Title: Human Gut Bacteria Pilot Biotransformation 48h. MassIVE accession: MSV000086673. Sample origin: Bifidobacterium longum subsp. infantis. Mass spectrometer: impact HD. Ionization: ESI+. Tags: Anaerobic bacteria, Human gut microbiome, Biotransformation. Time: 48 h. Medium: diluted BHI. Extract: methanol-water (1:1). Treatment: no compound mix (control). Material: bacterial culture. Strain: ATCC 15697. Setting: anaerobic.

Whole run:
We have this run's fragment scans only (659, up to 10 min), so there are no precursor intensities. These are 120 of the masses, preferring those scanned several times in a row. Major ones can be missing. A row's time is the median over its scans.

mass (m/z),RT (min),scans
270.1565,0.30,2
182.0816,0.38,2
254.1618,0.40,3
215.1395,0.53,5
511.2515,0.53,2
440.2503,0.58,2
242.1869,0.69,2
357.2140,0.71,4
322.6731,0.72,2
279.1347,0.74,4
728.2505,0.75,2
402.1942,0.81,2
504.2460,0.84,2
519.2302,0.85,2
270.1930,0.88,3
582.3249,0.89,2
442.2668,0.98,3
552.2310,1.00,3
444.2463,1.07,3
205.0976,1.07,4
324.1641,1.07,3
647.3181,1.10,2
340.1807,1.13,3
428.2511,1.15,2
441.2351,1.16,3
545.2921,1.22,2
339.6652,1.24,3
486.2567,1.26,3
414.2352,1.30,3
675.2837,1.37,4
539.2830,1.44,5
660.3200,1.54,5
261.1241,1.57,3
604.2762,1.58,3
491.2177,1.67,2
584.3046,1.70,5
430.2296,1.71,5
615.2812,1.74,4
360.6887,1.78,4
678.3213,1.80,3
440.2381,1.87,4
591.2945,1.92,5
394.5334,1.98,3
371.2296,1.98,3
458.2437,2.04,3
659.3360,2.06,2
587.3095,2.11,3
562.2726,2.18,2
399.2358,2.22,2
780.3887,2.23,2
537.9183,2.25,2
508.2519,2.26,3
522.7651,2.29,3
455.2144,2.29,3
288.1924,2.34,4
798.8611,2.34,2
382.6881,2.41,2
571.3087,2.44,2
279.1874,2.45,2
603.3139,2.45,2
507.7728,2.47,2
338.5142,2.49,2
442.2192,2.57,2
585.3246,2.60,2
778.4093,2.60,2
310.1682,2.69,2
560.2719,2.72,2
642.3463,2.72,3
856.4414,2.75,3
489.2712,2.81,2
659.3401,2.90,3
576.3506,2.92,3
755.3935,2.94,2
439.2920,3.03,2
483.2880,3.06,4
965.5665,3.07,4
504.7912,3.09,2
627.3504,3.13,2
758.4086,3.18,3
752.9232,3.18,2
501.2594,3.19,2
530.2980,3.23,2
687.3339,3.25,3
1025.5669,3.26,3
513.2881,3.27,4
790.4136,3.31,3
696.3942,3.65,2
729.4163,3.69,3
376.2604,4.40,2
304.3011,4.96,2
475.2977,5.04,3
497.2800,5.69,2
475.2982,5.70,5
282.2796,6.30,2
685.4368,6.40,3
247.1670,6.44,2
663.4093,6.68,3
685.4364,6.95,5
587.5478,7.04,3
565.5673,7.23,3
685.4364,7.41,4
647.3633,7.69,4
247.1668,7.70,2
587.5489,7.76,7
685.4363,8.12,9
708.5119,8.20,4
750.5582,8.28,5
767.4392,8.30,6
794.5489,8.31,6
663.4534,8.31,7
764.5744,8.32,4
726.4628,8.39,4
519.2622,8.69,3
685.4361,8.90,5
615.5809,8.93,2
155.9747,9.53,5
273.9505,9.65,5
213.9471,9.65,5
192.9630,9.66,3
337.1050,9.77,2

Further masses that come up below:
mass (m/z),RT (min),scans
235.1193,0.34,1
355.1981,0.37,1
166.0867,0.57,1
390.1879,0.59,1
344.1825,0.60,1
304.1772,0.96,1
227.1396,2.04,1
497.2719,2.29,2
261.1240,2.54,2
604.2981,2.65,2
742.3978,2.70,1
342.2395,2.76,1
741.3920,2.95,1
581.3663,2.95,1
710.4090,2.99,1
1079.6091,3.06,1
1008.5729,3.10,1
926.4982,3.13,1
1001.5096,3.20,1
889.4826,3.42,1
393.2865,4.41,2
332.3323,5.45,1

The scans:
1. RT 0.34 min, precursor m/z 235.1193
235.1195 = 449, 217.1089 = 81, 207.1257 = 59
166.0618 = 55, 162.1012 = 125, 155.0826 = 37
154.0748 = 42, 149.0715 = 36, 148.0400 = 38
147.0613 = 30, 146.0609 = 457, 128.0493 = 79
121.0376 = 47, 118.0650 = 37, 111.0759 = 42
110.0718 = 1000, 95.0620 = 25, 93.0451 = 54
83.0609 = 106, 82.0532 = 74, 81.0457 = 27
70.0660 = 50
Tentatively Cyclo(his-pro), O=C1C(Cc2cnc[nH]2)N=C(O)C2CCCN12 (C11H14N4O2, [M+H]+). (p = 0.70). Likely class: Carboxylic acids and derivatives.
Structure candidates for C11H14N4O2 [M+H]+, most likely first:
- Cyclo(his-pro), O=C1C(Cc2cnc[nH]2)N=C(O)C2CCCN12: 0.70
- something else: 0.30
Peak formulas, by exact mass:
- m/z 70.0660 C4H8N+
- m/z 83.0609 C4H7N2+
- m/z 93.0451 C5H5N2+
- m/z 110.0718 C5H8N3+
- m/z 128.0493 C9H6N+
- m/z 146.0609 C9H8NO+ (loss of C2H7N3O)
- m/z 166.0618 C7H8N3O2+ (loss of C4H7N)
- m/z 217.1089 C11H13N4O+ (loss of H2O)
- m/z 235.1195 C11H15N4O2+ (precursor)

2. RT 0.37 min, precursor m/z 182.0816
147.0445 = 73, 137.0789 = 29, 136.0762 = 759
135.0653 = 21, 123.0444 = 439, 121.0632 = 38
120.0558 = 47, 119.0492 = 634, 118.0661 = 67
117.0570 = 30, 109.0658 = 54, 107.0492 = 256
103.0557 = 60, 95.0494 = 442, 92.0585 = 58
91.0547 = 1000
[M+H]+, C9H11NO3, NC(Cc1ccc(O)cc1)C(=O)O, Tyrosine [level 2] A positional isomer or stereoisomer could give the same spectrum. Compound class: Organic acids and derivatives / Carboxylic acids and derivatives.
Peak formulas, by exact mass:
- m/z 91.0547 C7H7+ benzyl/tropylium
- m/z 95.0494 C6H7O+ (piece *c1ccc(O)cc1)
- m/z 107.0492 C7H7O+ hydroxybenzyl
- m/z 109.0658 C7H9O+ (piece *Cc1ccc(O)cc1)
- m/z 118.0661 C8H8N+ (loss of CH2O2 + H2O)
- m/z 119.0492 C8H7O+ (loss of CH5NO2)
- m/z 123.0444 C7H7O2+ (loss of C2H5NO)
- m/z 136.0762 C8H10NO+ tyrosine immonium
- m/z 147.0445 C9H7O2+ (loss of H2O + NH3)

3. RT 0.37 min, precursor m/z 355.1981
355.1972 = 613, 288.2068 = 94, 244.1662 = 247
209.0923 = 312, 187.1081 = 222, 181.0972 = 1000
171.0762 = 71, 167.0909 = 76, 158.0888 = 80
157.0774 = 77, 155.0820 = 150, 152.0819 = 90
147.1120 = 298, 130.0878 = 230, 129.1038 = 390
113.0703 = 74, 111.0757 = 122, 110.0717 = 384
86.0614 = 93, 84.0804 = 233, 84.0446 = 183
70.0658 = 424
Tentatively PyroGlu-Pro-Lys, NCCCCC(NC(=O)C1CCCN1C(=O)C1CCC(=O)N1)C(=O)O or a related isomer (C16H26N4O5, [M+H]+). (p = 0.58).
Structure candidates for C16H26N4O5 [M+H]+, most likely first:
- PyroGlu-Pro-Lys, NCCCCC(NC(=O)C1CCCN1C(=O)C1CCC(=O)N1)C(=O)O: 0.16
- something else: 0.84
Peak formulas, by exact mass:
- m/z 70.0658 C4H8N+
- m/z 84.0446 C4H6NO+
- m/z 84.0804 C5H10N+
- m/z 110.0717 C5H8N3+
- m/z 113.0703 C5H9N2O+
- m/z 152.0819 C7H10N3O+
- m/z 155.0820 C7H11N2O2+
- m/z 157.0774 C10H9N2+
- m/z 167.0909 C6H15O5+
- m/z 171.0762 C7H11N2O3+
- m/z 181.0972 C9H13N2O2+
- m/z 187.1081 C8H15N2O3+
- m/z 209.0923 C10H13N2O3+
- m/z 244.1662 C11H22N3O3+
- m/z 355.1972 C16H27N4O5+ (precursor)

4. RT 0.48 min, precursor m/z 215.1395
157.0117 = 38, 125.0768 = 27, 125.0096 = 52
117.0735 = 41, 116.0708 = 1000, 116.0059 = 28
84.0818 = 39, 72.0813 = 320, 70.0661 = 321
Level 2: Valylproline | C10H18N2O3 | [M+H]+ | CC(C)C(N)C(=O)N1CCCC1C(=O)O Regioisomers cannot be ruled out by MS2. Belongs to Organic acids and derivatives / Carboxylic acids and derivatives.
Peak formulas, by exact mass:
- m/z 70.0661 C4H8N+ pyrrolinium (proline/pyrrolidine immonium)
- m/z 72.0813 C4H10N+ valine immonium
- m/z 84.0818 C5H10N+
- m/z 116.0708 C5H10NO2+ (piece *N1CCCC1C(=O)O)

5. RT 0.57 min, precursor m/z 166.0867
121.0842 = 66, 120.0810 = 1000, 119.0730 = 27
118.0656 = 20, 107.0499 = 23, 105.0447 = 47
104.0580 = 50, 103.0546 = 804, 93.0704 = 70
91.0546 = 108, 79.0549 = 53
Putatively Phenylalanine (C9H11NO2, [M+H]+): NC(Cc1ccccc1)C(=O)O Stereochemistry is not determined.
Peak formulas, by exact mass:
- m/z 79.0549 C6H7+ (piece *c1ccccc1)
- m/z 91.0546 C7H7+ benzyl/tropylium
- m/z 93.0704 C7H9+ (piece *Cc1ccccc1)
- m/z 103.0546 C8H7+ (loss of CH5NO2)
- m/z 107.0499 C7H7O+ (loss of C2H5NO)
- m/z 118.0656 C8H8N+ (loss of CH4O2)
- m/z 120.0810 C8H10N+ phenylalanine immonium

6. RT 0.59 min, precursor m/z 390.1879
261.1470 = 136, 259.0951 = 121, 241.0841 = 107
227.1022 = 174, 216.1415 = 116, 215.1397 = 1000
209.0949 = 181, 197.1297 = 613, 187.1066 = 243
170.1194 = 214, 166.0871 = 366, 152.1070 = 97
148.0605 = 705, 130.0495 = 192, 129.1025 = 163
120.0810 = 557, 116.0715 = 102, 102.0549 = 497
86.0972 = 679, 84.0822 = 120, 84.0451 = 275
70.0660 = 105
Tentatively Glu-Leu-Glu, CC(C)CC(NC(=O)C(N)CCC(=O)O)C(=O)NC(CCC(=O)O)C(=O)O or a related isomer (C16H27N3O8, [M+H]+). (p = 0.58). Likely class: Polypeptides.
Peak formulas, by exact mass:
- m/z 70.0660 C4H8N+
- m/z 84.0451 C4H6NO+
- m/z 86.0972 C5H12N+
- m/z 102.0549 C4H8NO2+
- m/z 116.0715 C5H10NO2+
- m/z 120.0810 C8H10N+
- m/z 129.1025 C6H13N2O+
- m/z 130.0495 C5H8NO3+
- m/z 148.0605 C5H10NO4+
- m/z 152.1070 C9H14NO+
- m/z 166.0871 C9H12NO2+
- m/z 197.1297 C10H17N2O2+
- m/z 209.0949 C13H11N3+•
- m/z 215.1397 C10H19N2O3+
- m/z 227.1022 C10H15N2O4+
- m/z 259.0951 C13H13N3O3+•
- m/z 261.1470 C14H19N3O2+•

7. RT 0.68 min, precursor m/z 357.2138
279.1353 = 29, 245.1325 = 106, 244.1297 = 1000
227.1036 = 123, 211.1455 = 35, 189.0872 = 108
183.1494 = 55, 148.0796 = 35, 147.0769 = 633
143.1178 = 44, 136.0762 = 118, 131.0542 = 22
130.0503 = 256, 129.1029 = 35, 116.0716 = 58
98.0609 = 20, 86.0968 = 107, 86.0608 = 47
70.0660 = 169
Tentatively Ile-Pro-Gln, CCC(C)C(N)C(=O)N1CCCC1C(=O)NC(CCC(N)=O)C(=O)O or a related isomer (C16H28N4O5, [M+H]+). (p = 0.53).
Structure candidates for C16H28N4O5 [M+H]+, most likely first:
- Ile-Pro-Gln, CCC(C)C(N)C(=O)N1CCCC1C(=O)NC(CCC(N)=O)C(=O)O: 0.38
- Leu-Pro-Gln, CC(C)CC(N)C(=O)N1CCCC1C(=O)NC(CCC(N)=O)C(=O)O: 0.20
- something else: 0.42
Peak formulas, by exact mass:
- m/z 70.0660 C4H8N+
- m/z 86.0608 C4H8NO+
- m/z 86.0968 C5H12N+
- m/z 116.0716 C5H10NO2+
- m/z 130.0503 C5H8NO3+
- m/z 136.0762 C8H10NO+
- m/z 143.1178 C7H15N2O+
- m/z 147.0769 C5H11N2O3+
- m/z 183.1494 C10H19N2O+
- m/z 189.0872 C7H13N2O4+
- m/z 227.1036 C10H15N2O4+
- m/z 244.1297 C10H18N3O4+

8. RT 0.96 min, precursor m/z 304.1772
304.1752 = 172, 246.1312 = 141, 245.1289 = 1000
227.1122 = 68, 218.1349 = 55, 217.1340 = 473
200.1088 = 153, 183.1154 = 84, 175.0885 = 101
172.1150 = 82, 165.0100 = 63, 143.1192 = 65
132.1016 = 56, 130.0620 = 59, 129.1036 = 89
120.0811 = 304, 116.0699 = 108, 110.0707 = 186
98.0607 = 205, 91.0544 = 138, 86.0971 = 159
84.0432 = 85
[M+H]+ of C15H21N5O2; probably N=C(N)NCCCC1NC(=O)C(Cc2ccccc2)NC1=O or a near isomer. (p = 0.74). Likely class: Carboxylic acids and derivatives.
Peak formulas, by exact mass:
- m/z 86.0971 C5H12N+
- m/z 91.0544 C7H7+
- m/z 98.0607 C5H8NO+
- m/z 110.0707 C5H8N3+
- m/z 116.0699 C5H10NO2+
- m/z 120.0811 C8H10N+
- m/z 130.0620 C4H8N3O2+
- m/z 132.1016 C6H14NO2+
- m/z 143.1192 C7H15N2O+
- m/z 217.1340 C13H17N2O+ (loss of C2H5N3O)
- m/z 245.1289 C14H17N2O2+ (loss of CH5N3)
- m/z 304.1752 C15H22N5O2+ (precursor)

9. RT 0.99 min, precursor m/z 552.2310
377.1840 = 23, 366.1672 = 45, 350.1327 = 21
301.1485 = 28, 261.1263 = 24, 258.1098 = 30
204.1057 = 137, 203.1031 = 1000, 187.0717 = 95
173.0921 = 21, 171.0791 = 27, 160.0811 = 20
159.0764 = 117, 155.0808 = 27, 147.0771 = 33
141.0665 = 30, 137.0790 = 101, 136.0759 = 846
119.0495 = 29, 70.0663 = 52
Tentatively CC(NC(=O)C(N)CC(=O)O)C(=O)NC(Cc1ccc(O)cc1)C(=O)N1CCCC1C(=O)NC(CO)C(=O)O or a related isomer (C24H33N5O10, [M+H]+). (p = 0.51). Likely class: Polypeptides.
Structure candidates for C24H33N5O10 [M+H]+, most likely first:
- CC(NC(=O)C(N)CC(=O)O)C(=O)NC(Cc1ccc(O)cc1)C(=O)N1CCCC1C(=O)NC(CO)C(=O)O: 0.24
- NCC(=O)NC(CCC(=O)O)C(=O)NC(Cc1ccc(O)cc1)C(=O)N1CCCC1C(=O)NC(CO)C(=O)O (in silico): 0.03
- something else: 0.73
Peak formulas, by exact mass:
- m/z 136.0759 C8H10NO+
- m/z 159.0764 C6H11N2O3+
- m/z 187.0717 C7H11N2O4+
- m/z 203.1031 C8H15N2O4+
- m/z 366.1672 C17H24N3O6+

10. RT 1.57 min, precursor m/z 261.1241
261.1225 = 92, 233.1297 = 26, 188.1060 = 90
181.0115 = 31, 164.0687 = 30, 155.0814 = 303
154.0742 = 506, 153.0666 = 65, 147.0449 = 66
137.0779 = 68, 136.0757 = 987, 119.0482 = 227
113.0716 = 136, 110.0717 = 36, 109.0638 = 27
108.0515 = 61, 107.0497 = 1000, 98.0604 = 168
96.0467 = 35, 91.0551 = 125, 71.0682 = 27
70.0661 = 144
C14H16N2O3, seen as [M+H]+. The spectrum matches cyclo(tyrosyl-prolyl), O=C1C(Cc2ccc(O)cc2)N=C(O)C2CCCN12 (MSI level 2). (Organic acids and derivatives / Carboxylic acids and derivatives).
Peak formulas, by exact mass:
- m/z 70.0661 C4H8N+ pyrrolinium (proline/pyrrolidine immonium)
- m/z 91.0551 C7H7+ benzyl/tropylium
- m/z 98.0604 C5H8NO+
- m/z 107.0497 C7H7O+ hydroxybenzyl
- m/z 113.0716 C5H9N2O+
- m/z 136.0757 C8H10NO+ tyrosine immonium
- m/z 147.0449 C9H7O2+
- m/z 153.0666 C7H9N2O2+ (piece *C1N=C(O)C2CCCN2C1=O)
- m/z 154.0742 C7H10N2O2+•
- m/z 155.0814 C7H11N2O2+ (piece *C1N=C(O)C2CCCN2C1=O)
- m/z 233.1297 C13H17N2O2+ (loss of CO)
- m/z 261.1225 C14H17N2O3+ (precursor)

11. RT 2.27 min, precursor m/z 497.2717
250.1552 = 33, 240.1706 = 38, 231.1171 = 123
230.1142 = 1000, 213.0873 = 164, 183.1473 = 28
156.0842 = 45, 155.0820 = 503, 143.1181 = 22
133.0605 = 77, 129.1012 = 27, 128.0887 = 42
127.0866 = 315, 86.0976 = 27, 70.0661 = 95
Tentatively CCC(C)C(NC(=O)C1CCCN1C(=O)CN)C(=O)N1CCCC1C(=O)NC(CC(N)=O)C(=O)O or a related isomer (C22H36N6O7, [M+H]+). (p = 0.52). Likely class: Polypeptides.
Peak formulas, by exact mass:
- m/z 70.0661 C4H8N+
- m/z 127.0866 C6H11N2O+
- m/z 133.0605 C4H9N2O3+
- m/z 155.0820 C7H11N2O2+
- m/z 213.0873 C9H13N2O4+
- m/z 230.1142 C9H16N3O4+

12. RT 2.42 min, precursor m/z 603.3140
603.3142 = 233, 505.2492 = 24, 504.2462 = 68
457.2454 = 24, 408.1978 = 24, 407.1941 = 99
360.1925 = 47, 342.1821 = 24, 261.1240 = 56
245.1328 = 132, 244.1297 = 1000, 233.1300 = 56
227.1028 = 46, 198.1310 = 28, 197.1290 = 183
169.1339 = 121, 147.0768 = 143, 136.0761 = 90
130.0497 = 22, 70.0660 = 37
[M+H]+ of C29H42N6O8; probably CC(C)C(N)C(=O)N1CCCC1C(=O)NC(Cc1ccc(O)cc1)C(=O)N1CCCC1C(=O)NC(CCC(N)=O)C(=O)O or a near isomer. (p = 0.78). Likely class: Polypeptides.
Peak formulas, by exact mass:
- m/z 136.0761 C8H10NO+
- m/z 147.0768 C5H11N2O3+
- m/z 169.1339 C9H17N2O+
- m/z 197.1290 C10H17N2O2+
- m/z 227.1028 C10H15N2O4+
- m/z 244.1297 C10H18N3O4+
- m/z 261.1240 C14H17N2O3+
- m/z 360.1925 C19H26N3O4+
- m/z 407.1941 C19H27N4O6+
- m/z 504.2462 C24H34N5O7+ (loss of C5H9NO)
- m/z 603.3142 C29H43N6O8+ (precursor)

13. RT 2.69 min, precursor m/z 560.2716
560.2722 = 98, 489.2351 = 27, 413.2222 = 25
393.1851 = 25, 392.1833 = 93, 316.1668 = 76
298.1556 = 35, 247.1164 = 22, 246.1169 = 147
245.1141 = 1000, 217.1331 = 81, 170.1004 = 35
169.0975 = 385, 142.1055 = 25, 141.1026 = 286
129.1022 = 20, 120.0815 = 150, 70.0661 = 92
[M+H]+ of C27H37N5O8; probably CC(N)C(=O)N1CCCC1C(=O)NC(Cc1ccccc1)C(=O)N1CCCC1C(=O)NC(CCC(=O)O)C(=O)O or a near isomer. (p = 0.78). Likely class: Polypeptides.
Peak formulas, by exact mass:
- m/z 70.0661 C4H8N+
- m/z 120.0815 C8H10N+
- m/z 141.1026 C7H13N2O+
- m/z 169.0975 C8H13N2O2+
- m/z 245.1141 C10H17N2O5+
- m/z 316.1668 C17H22N3O3+
- m/z 392.1833 C19H26N3O6+
- m/z 560.2722 C27H38N5O8+ (precursor)

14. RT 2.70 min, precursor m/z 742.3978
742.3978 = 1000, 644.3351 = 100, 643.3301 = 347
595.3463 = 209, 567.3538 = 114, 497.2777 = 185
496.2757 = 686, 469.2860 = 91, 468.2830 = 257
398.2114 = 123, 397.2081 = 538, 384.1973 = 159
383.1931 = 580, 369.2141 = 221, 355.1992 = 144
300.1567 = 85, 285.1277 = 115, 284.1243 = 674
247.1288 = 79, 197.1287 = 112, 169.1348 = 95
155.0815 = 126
Tentatively CCC(C)C(NC(=O)C(CCC(=O)O)NC(=O)CNC(=O)C1CCCN1C(=O)C(N)C(C)C)C(=O)NC(C(=O)NC(CCC(=O)O)C(=O)O)C(C)C or a related isomer (C33H55N7O12, [M+H]+). (p = 0.62).
Peak formulas, by exact mass:
- m/z 155.0815 C7H11N2O2+
- m/z 169.1348 C9H17N2O+
- m/z 197.1287 C10H17N2O2+
- m/z 247.1288 C10H19N2O5+
- m/z 284.1243 C12H18N3O5+
- m/z 355.1992 C16H27N4O5+
- m/z 369.2141 C17H29N4O5+
- m/z 468.2830 C22H38N5O6+
- m/z 496.2757 C22H42NO11+
- m/z 643.3301 C28H47N6O11+ (loss of C5H9NO)

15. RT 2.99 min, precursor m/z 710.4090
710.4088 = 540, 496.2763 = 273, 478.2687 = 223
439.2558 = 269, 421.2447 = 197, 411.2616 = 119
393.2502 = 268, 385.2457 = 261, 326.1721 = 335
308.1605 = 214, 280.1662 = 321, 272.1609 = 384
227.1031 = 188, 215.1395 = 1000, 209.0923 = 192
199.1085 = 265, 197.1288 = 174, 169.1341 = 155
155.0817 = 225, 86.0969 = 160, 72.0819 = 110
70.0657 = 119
Tentatively CC(C)CC(NC(=O)C(NC(=O)C1CCCN1C(=O)C(N)CCC(=O)O)C(C)C)C(=O)NCC(=O)N1CCCC1C(=O)NC(C(=O)O)C(C)C or a related isomer (C33H55N7O10, [M+H]+). (p = 0.66). Likely class: Polypeptides.
Peak formulas, by exact mass:
- m/z 70.0657 C4H8N+
- m/z 72.0819 C4H10N+
- m/z 86.0969 C5H12N+
- m/z 155.0817 C7H11N2O2+
- m/z 169.1341 C9H17N2O+
- m/z 197.1288 C10H17N2O2+
- m/z 199.1085 C9H15N2O3+
- m/z 209.0923 C10H13N2O3+
- m/z 215.1395 C10H19N2O3+
- m/z 227.1031 C10H15N2O4+
- m/z 272.1609 C12H22N3O4+
- m/z 280.1662 C14H22N3O3+
- m/z 308.1605 C15H22N3O4+
- m/z 326.1721 C15H24N3O5+
- m/z 385.2457 C18H33N4O5+
- m/z 411.2616 C20H35N4O5+
- m/z 478.2687 C25H38N2O7+•
- m/z 496.2763 C23H38N5O7+
- m/z 710.4088 C33H56N7O10+ (precursor)

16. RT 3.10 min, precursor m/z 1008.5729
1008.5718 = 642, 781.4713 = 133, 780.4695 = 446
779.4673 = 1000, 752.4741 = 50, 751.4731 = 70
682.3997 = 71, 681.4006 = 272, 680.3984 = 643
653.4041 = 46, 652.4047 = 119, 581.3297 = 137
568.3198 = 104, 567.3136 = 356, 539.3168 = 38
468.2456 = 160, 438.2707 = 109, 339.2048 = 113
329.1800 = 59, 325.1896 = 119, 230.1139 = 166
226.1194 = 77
Tentatively CCC(C)C(NC(=O)C(CCC(=O)O)NC(=O)C(CC(C)C)NC(=O)C(CCC(N)=O)NC(=O)C1CCCN1C(=O)C(N)C(C)C)C(=O)NC(C(=O)N1CCCC1C(=O)NC(CC(N)=O)C(=O)O)C(C)C or a related isomer (C46H77N11O14, [M+H]+). (p = 0.64).
Peak formulas, by exact mass:
- m/z 226.1194 C10H16N3O3+
- m/z 230.1139 C9H16N3O4+
- m/z 325.1896 C16H21N8+
- m/z 329.1800 C10H21N10O3+
- m/z 339.2048 C17H23N8+
- m/z 438.2707 C20H40NO9+
- m/z 1008.5718 C46H78N11O14+ (precursor)

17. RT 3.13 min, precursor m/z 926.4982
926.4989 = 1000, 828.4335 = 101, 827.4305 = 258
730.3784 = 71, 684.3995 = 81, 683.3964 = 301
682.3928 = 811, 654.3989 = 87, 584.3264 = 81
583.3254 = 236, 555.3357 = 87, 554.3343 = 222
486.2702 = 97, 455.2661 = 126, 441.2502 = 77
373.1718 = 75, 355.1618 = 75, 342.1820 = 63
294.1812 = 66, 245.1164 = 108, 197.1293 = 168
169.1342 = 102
Tentatively CCC(C)C(NC(=O)C(Cc1ccccc1)NC(=O)C1CCCN1C(=O)C1CCCN1C(=O)C(N)C(C)C)C(=O)NC(CCC(N)=O)C(=O)N1CCCC1C(=O)NC(CCC(=O)O)C(=O)O or a related isomer (C45H67N9O12, [M+H]+). (p = 0.50).
Peak formulas, by exact mass:
- m/z 169.1342 C9H17N2O+
- m/z 197.1293 C10H17N2O2+
- m/z 245.1164 C13H15N3O2+•
- m/z 294.1812 C15H24N3O3+
- m/z 342.1820 C19H24N3O3+
- m/z 355.1618 C15H23N4O6+
- m/z 486.2702 C24H40NO9+
- m/z 730.3784 C35H52N7O10+
- m/z 827.4305 C40H59N8O11+ (loss of C5H9NO)
- m/z 926.4989 C45H68N9O12+ (precursor)

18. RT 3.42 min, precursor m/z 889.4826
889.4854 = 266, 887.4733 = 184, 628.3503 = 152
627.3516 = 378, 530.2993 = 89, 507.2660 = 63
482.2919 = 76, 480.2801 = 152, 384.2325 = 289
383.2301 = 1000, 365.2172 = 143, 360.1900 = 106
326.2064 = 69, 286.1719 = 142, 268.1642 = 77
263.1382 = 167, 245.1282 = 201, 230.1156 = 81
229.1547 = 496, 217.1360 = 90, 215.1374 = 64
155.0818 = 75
Tentatively CCC(C)C(NC(=O)C1CCCN1C(=O)CNC(=O)C1CCCN1C(=O)C(Cc1ccccc1)NC(=O)C1CCCN1C(=O)C(Cc1ccc(O)cc1)NC(=O)C(N)C(C)C)C(=O)O or a related isomer (C46H64N8O10, [M+H]+). (p = 0.51). Likely class: Carboxylic acids and derivatives.
Structure candidates for C46H64N8O10 [M+H]+, most likely first:
- CCC(C)C(NC(=O)C1CCCN1C(=O)CNC(=O)C1CCCN1C(=O)C(Cc1ccccc1)NC(=O)C1CCCN1C(=O)C(Cc1ccc(O)cc1)NC(=O)C(N)C(C)C)C(=O)O: 0.38
- something else: 0.62
Peak formulas, by exact mass:
- m/z 155.0818 C7H11N2O2+
- m/z 229.1547 C11H21N2O3+
- m/z 230.1156 C10H12N7+
- m/z 245.1282 C14H17N2O2+
- m/z 263.1382 C12H17N5O2+•
- m/z 360.1900 C16H28N2O7+•
- m/z 365.2172 C17H33O8+
- m/z 530.2993 C27H40N5O6+
- m/z 627.3516 C32H47N6O7+
- m/z 889.4854 C46H65N8O10+ (precursor)

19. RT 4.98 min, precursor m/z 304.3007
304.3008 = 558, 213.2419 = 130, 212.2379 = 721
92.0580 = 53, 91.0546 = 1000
Benzododecinium, CCCCCCCCCCCC[N+](C)(C)Cc1ccccc1 or a close isomer (C21H38N, [M]+). (p = 0.96).
Peak formulas, by exact mass:
- m/z 91.0546 C7H7+
- m/z 212.2379 C14H30N+ (loss of C7H8)
- m/z 304.3008 C21H38N+ (precursor)

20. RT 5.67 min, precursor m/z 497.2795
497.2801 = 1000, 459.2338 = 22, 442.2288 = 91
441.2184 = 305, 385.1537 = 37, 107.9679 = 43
Tentatively Cc1c(C)c(S(=O)(=O)NC(N)=NCCCC(N)C(=O)OC(C)(C)C)c(C)c2c1OC(C)(C)CC2 (C24H40N4O5S, [M+H]+). A better scan would help confirm this. (p = 0.62).
Structure candidates for C24H40N4O5S [M+H]+, most likely first:
- Cc1c(C)c(S(=O)(=O)NC(N)=NCCCC(N)C(=O)OC(C)(C)C)c(C)c2c1OC(C)(C)CC2: 0.62
- something else: 0.38
Peak formulas, by exact mass:
- m/z 441.2184 C20H33N4O5S+ (loss of C4H8)
- m/z 497.2801 C24H41N4O5S+ (precursor)

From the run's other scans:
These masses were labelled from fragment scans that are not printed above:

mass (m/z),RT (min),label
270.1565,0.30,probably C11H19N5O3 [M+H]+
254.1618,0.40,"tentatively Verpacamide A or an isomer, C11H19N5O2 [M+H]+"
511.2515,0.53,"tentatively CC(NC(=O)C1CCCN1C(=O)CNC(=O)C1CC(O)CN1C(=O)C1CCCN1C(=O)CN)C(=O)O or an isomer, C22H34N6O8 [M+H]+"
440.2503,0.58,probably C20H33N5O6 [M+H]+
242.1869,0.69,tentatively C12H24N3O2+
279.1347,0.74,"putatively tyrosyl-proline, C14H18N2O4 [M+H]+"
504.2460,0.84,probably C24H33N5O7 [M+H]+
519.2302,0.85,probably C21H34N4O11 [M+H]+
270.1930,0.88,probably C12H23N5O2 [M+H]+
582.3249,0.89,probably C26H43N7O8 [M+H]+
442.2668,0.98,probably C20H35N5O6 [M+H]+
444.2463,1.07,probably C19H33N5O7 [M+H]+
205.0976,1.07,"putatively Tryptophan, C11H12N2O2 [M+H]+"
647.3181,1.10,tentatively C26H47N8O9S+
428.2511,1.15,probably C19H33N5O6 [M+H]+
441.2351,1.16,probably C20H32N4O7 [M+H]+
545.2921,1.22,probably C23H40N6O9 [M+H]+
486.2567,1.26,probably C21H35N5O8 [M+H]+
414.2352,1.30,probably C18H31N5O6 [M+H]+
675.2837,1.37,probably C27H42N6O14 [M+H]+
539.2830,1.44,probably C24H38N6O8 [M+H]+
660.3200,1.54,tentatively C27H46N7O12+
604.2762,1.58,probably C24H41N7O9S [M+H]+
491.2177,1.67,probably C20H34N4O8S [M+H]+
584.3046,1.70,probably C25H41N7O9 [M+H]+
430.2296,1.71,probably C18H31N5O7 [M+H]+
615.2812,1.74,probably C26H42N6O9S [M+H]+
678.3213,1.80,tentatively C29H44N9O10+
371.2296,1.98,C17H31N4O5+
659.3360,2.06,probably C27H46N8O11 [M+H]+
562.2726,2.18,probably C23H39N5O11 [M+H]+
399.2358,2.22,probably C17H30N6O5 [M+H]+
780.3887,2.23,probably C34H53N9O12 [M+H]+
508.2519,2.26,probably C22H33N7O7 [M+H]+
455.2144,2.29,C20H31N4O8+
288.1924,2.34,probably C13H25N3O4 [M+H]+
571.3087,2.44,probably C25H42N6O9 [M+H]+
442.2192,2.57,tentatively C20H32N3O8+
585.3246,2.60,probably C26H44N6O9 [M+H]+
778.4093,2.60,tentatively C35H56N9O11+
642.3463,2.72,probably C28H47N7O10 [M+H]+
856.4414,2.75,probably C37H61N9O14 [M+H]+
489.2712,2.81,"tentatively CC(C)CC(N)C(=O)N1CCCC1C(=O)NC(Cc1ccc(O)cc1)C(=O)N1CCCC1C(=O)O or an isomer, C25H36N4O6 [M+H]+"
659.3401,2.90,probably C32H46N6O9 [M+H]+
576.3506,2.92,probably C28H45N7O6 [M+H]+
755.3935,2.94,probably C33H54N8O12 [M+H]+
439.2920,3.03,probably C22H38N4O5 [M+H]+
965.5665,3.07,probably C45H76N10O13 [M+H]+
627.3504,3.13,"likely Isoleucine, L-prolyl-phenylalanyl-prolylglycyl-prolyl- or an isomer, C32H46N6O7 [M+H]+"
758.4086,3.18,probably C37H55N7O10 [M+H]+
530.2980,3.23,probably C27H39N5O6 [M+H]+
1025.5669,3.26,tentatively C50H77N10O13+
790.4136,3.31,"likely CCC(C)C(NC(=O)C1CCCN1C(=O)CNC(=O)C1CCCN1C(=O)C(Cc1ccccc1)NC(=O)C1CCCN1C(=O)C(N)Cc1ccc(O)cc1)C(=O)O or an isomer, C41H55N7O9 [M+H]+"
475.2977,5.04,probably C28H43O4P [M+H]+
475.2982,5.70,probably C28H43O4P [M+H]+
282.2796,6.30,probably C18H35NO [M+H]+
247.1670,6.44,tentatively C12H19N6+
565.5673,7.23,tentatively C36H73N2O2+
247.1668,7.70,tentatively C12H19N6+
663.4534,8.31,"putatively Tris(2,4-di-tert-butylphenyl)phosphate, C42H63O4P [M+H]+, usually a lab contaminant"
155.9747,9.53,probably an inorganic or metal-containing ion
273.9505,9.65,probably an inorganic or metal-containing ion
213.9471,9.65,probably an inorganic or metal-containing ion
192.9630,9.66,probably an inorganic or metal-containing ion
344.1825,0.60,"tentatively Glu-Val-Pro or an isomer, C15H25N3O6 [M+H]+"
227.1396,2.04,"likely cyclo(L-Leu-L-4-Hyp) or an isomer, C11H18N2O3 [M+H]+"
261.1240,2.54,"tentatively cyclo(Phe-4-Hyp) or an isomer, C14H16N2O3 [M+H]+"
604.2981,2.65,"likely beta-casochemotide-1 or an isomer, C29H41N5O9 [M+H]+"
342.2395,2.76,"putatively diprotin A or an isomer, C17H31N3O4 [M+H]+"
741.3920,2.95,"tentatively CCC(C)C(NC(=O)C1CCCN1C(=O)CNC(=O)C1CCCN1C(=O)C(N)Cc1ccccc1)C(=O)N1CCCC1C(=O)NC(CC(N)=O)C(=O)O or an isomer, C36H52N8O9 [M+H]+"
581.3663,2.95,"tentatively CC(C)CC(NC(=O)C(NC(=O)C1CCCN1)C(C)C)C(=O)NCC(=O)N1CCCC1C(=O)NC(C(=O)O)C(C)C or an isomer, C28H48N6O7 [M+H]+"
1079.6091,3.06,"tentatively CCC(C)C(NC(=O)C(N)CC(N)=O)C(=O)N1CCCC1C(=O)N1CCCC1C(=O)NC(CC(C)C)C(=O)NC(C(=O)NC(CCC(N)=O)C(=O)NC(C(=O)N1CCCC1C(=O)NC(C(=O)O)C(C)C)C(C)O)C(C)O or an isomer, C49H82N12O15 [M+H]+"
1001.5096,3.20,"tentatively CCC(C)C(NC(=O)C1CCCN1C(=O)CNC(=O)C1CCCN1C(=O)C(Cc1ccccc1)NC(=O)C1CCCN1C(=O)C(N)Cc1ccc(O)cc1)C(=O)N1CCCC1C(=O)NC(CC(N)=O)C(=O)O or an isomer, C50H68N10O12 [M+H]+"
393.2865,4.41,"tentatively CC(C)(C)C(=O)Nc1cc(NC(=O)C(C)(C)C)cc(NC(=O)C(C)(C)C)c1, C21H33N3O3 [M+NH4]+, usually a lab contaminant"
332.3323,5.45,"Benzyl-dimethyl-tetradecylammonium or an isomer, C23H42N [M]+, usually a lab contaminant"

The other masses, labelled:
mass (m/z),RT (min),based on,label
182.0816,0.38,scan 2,"putatively Tyrosine, C9H11NO3 [M+H]+"
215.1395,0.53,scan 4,"putatively Valylproline, C10H18N2O3 [M+H]+"
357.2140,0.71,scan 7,"tentatively Ile-Pro-Gln or an isomer, C16H28N4O5 [M+H]+"
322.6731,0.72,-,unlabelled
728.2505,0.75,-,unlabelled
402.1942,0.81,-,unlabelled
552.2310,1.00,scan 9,"tentatively CC(NC(=O)C(N)CC(=O)O)C(=O)NC(Cc1ccc(O)cc1)C(=O)N1CCCC1C(=O)NC(CO)C(=O)O or an isomer, C24H33N5O10 [M+H]+"
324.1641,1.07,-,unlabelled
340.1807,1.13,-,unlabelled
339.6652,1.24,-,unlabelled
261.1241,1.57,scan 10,"putatively cyclo(tyrosyl-prolyl), C14H16N2O3 [M+H]+"
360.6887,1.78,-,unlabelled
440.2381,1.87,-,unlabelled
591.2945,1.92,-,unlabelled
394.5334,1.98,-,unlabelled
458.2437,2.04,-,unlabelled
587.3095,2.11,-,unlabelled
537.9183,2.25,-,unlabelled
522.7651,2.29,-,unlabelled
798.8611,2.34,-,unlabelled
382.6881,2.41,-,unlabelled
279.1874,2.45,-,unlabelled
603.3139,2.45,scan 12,"likely CC(C)C(N)C(=O)N1CCCC1C(=O)NC(Cc1ccc(O)cc1)C(=O)N1CCCC1C(=O)NC(CCC(N)=O)C(=O)O or an isomer, C29H42N6O8 [M+H]+"
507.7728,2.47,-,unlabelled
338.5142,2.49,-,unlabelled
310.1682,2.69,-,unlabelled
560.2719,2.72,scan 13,"likely CC(N)C(=O)N1CCCC1C(=O)NC(Cc1ccccc1)C(=O)N1CCCC1C(=O)NC(CCC(=O)O)C(=O)O or an isomer, C27H37N5O8 [M+H]+"
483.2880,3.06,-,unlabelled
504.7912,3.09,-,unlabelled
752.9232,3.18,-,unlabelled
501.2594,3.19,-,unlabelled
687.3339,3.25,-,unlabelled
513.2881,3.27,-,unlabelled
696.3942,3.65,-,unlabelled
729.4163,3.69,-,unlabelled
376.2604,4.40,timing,"probably [M+H]+ of the molecule that gives 393.2865 (C21H33N3O3), usually a lab contaminant"
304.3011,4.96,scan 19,"Benzododecinium or an isomer, C21H38N [M]+, usually a lab contaminant"
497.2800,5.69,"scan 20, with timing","tentatively Cc1c(C)c(S(=O)(=O)NC(N)=NCCCC(N)C(=O)OC(C)(C)C)c(C)c2c1OC(C)(C)CC2, C24H40N4O5S [M+H]+, though it may just be [M+Na]+ of the molecule that gives 475.2982 (C28H43O4P)"
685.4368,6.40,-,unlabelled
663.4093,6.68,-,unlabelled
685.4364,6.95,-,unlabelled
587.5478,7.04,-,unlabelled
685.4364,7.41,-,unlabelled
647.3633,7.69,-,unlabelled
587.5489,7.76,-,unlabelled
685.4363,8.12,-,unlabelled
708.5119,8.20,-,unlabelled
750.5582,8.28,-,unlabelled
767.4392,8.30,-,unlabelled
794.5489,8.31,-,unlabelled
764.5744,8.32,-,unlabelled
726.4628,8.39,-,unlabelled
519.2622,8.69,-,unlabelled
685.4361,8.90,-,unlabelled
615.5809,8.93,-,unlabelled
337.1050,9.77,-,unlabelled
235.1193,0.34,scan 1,"tentatively Cyclo(his-pro), C11H14N4O2 [M+H]+"
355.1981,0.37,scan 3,"tentatively PyroGlu-Pro-Lys or an isomer, C16H26N4O5 [M+H]+"
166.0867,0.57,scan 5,"putatively Phenylalanine, C9H11NO2 [M+H]+"
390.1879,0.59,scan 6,"tentatively Glu-Leu-Glu or an isomer, C16H27N3O8 [M+H]+"
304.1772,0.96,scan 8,"likely N=C(N)NCCCC1NC(=O)C(Cc2ccccc2)NC1=O or an isomer, C15H21N5O2 [M+H]+"
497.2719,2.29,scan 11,"tentatively CCC(C)C(NC(=O)C1CCCN1C(=O)CN)C(=O)N1CCCC1C(=O)NC(CC(N)=O)C(=O)O or an isomer, C22H36N6O7 [M+H]+"
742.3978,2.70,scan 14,"tentatively CCC(C)C(NC(=O)C(CCC(=O)O)NC(=O)CNC(=O)C1CCCN1C(=O)C(N)C(C)C)C(=O)NC(C(=O)NC(CCC(=O)O)C(=O)O)C(C)C or an isomer, C33H55N7O12 [M+H]+"
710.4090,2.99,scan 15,"tentatively CC(C)CC(NC(=O)C(NC(=O)C1CCCN1C(=O)C(N)CCC(=O)O)C(C)C)C(=O)NCC(=O)N1CCCC1C(=O)NC(C(=O)O)C(C)C or an isomer, C33H55N7O10 [M+H]+"
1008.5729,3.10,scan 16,"tentatively CCC(C)C(NC(=O)C(CCC(=O)O)NC(=O)C(CC(C)C)NC(=O)C(CCC(N)=O)NC(=O)C1CCCN1C(=O)C(N)C(C)C)C(=O)NC(C(=O)N1CCCC1C(=O)NC(CC(N)=O)C(=O)O)C(C)C or an isomer, C46H77N11O14 [M+H]+"
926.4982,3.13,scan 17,"tentatively CCC(C)C(NC(=O)C(Cc1ccccc1)NC(=O)C1CCCN1C(=O)C1CCCN1C(=O)C(N)C(C)C)C(=O)NC(CCC(N)=O)C(=O)N1CCCC1C(=O)NC(CCC(=O)O)C(=O)O or an isomer, C45H67N9O12 [M+H]+"
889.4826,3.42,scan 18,"tentatively CCC(C)C(NC(=O)C1CCCN1C(=O)CNC(=O)C1CCCN1C(=O)C(Cc1ccccc1)NC(=O)C1CCCN1C(=O)C(Cc1ccc(O)cc1)NC(=O)C(N)C(C)C)C(=O)O or an isomer, C46H64N8O10 [M+H]+"

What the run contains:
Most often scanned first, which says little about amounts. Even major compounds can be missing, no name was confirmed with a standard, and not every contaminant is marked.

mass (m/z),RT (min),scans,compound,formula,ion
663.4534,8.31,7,"putatively Tris(2,4-di-tert-butylphenyl)phosphate, usually a lab contaminant",C42H63O4P,[M+H]+
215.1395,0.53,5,putatively Valylproline,C10H18N2O3,[M+H]+
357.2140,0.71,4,tentatively Ile-Pro-Gln or an isomer,C16H28N4O5,[M+H]+
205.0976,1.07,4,putatively Tryptophan,C11H12N2O2,[M+H]+
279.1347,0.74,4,putatively tyrosyl-proline,C14H18N2O4,[M+H]+
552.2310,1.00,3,tentatively CC(NC(=O)C(N)CC(=O)O)C(=O)NC(Cc1ccc(O)cc1)C(=O)N1CCCC1C(=O)NC(CO)C(=O)O or an isomer,C24H33N5O10,[M+H]+
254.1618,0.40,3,tentatively Verpacamide A or an isomer,C11H19N5O2,[M+H]+
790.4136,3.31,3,likely CCC(C)C(NC(=O)C1CCCN1C(=O)CNC(=O)C1CCCN1C(=O)C(Cc1ccccc1)NC(=O)C1CCCN1C(=O)C(N)Cc1ccc(O)cc1)C(=O)O or an isomer,C41H55N7O9,[M+H]+
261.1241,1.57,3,putatively cyclo(tyrosyl-prolyl),C14H16N2O3,[M+H]+
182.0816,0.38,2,putatively Tyrosine,C9H11NO3,[M+H]+
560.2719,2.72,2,likely CC(N)C(=O)N1CCCC1C(=O)NC(Cc1ccccc1)C(=O)N1CCCC1C(=O)NC(CCC(=O)O)C(=O)O or an isomer,C27H37N5O8,[M+H]+
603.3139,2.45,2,likely CC(C)C(N)C(=O)N1CCCC1C(=O)NC(Cc1ccc(O)cc1)C(=O)N1CCCC1C(=O)NC(CCC(N)=O)C(=O)O or an isomer,C29H42N6O8,[M+H]+
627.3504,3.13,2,"likely Isoleucine, L-prolyl-phenylalanyl-prolylglycyl-prolyl- or an isomer",C32H46N6O7,[M+H]+
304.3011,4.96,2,"Benzododecinium or an isomer, usually a lab contaminant",C21H38N,[M]+
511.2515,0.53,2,tentatively CC(NC(=O)C1CCCN1C(=O)CNC(=O)C1CC(O)CN1C(=O)C1CCCN1C(=O)CN)C(=O)O or an isomer,C22H34N6O8,[M+H]+
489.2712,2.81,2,tentatively CC(C)CC(N)C(=O)N1CCCC1C(=O)NC(Cc1ccc(O)cc1)C(=O)N1CCCC1C(=O)O or an isomer,C25H36N4O6,[M+H]+
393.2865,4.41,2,"tentatively CC(C)(C)C(=O)Nc1cc(NC(=O)C(C)(C)C)cc(NC(=O)C(C)(C)C)c1, usually a lab contaminant",C21H33N3O3,[M+NH4]+
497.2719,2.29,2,tentatively CCC(C)C(NC(=O)C1CCCN1C(=O)CN)C(=O)N1CCCC1C(=O)NC(CC(N)=O)C(=O)O or an isomer,C22H36N6O7,[M+H]+
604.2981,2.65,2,likely beta-casochemotide-1 or an isomer,C29H41N5O9,[M+H]+
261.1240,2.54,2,tentatively cyclo(Phe-4-Hyp) or an isomer,C14H16N2O3,[M+H]+
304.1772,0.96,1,likely N=C(N)NCCCC1NC(=O)C(Cc2ccccc2)NC1=O or an isomer,C15H21N5O2,[M+H]+
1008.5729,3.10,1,tentatively CCC(C)C(NC(=O)C(CCC(=O)O)NC(=O)C(CC(C)C)NC(=O)C(CCC(N)=O)NC(=O)C1CCCN1C(=O)C(N)C(C)C)C(=O)NC(C(=O)N1CCCC1C(=O)NC(CC(N)=O)C(=O)O)C(C)C or an isomer,C46H77N11O14,[M+H]+
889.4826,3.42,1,tentatively CCC(C)C(NC(=O)C1CCCN1C(=O)CNC(=O)C1CCCN1C(=O)C(Cc1ccccc1)NC(=O)C1CCCN1C(=O)C(Cc1ccc(O)cc1)NC(=O)C(N)C(C)C)C(=O)O or an isomer,C46H64N8O10,[M+H]+
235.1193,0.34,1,tentatively Cyclo(his-pro),C11H14N4O2,[M+H]+
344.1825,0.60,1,tentatively Glu-Val-Pro or an isomer,C15H25N3O6,[M+H]+
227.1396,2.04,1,likely cyclo(L-Leu-L-4-Hyp) or an isomer,C11H18N2O3,[M+H]+
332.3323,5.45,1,"Benzyl-dimethyl-tetradecylammonium or an isomer, usually a lab contaminant",C23H42N,[M]+
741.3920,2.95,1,tentatively CCC(C)C(NC(=O)C1CCCN1C(=O)CNC(=O)C1CCCN1C(=O)C(N)Cc1ccccc1)C(=O)N1CCCC1C(=O)NC(CC(N)=O)C(=O)O or an isomer,C36H52N8O9,[M+H]+
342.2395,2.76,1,putatively diprotin A or an isomer,C17H31N3O4,[M+H]+
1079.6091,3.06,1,tentatively CCC(C)C(NC(=O)C(N)CC(N)=O)C(=O)N1CCCC1C(=O)N1CCCC1C(=O)NC(CC(C)C)C(=O)NC(C(=O)NC(CCC(N)=O)C(=O)NC(C(=O)N1CCCC1C(=O)NC(C(=O)O)C(C)C)C(C)O)C(C)O or an isomer,C49H82N12O15,[M+H]+
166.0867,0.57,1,putatively Phenylalanine,C9H11NO2,[M+H]+
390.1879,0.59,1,tentatively Glu-Leu-Glu or an isomer,C16H27N3O8,[M+H]+
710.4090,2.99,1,tentatively CC(C)CC(NC(=O)C(NC(=O)C1CCCN1C(=O)C(N)CCC(=O)O)C(C)C)C(=O)NCC(=O)N1CCCC1C(=O)NC(C(=O)O)C(C)C or an isomer,C33H55N7O10,[M+H]+
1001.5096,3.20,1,tentatively CCC(C)C(NC(=O)C1CCCN1C(=O)CNC(=O)C1CCCN1C(=O)C(Cc1ccccc1)NC(=O)C1CCCN1C(=O)C(N)Cc1ccc(O)cc1)C(=O)N1CCCC1C(=O)NC(CC(N)=O)C(=O)O or an isomer,C50H68N10O12,[M+H]+
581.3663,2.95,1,tentatively CC(C)CC(NC(=O)C(NC(=O)C1CCCN1)C(C)C)C(=O)NCC(=O)N1CCCC1C(=O)NC(C(=O)O)C(C)C or an isomer,C28H48N6O7,[M+H]+
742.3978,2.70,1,tentatively CCC(C)C(NC(=O)C(CCC(=O)O)NC(=O)CNC(=O)C1CCCN1C(=O)C(N)C(C)C)C(=O)NC(C(=O)NC(CCC(=O)O)C(=O)O)C(C)C or an isomer,C33H55N7O12,[M+H]+
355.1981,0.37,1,tentatively PyroGlu-Pro-Lys or an isomer,C16H26N4O5,[M+H]+
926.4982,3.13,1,tentatively CCC(C)C(NC(=O)C(Cc1ccccc1)NC(=O)C1CCCN1C(=O)C1CCCN1C(=O)C(N)C(C)C)C(=O)NC(CCC(N)=O)C(=O)N1CCCC1C(=O)NC(CCC(=O)O)C(=O)O or an isomer,C45H67N9O12,[M+H]+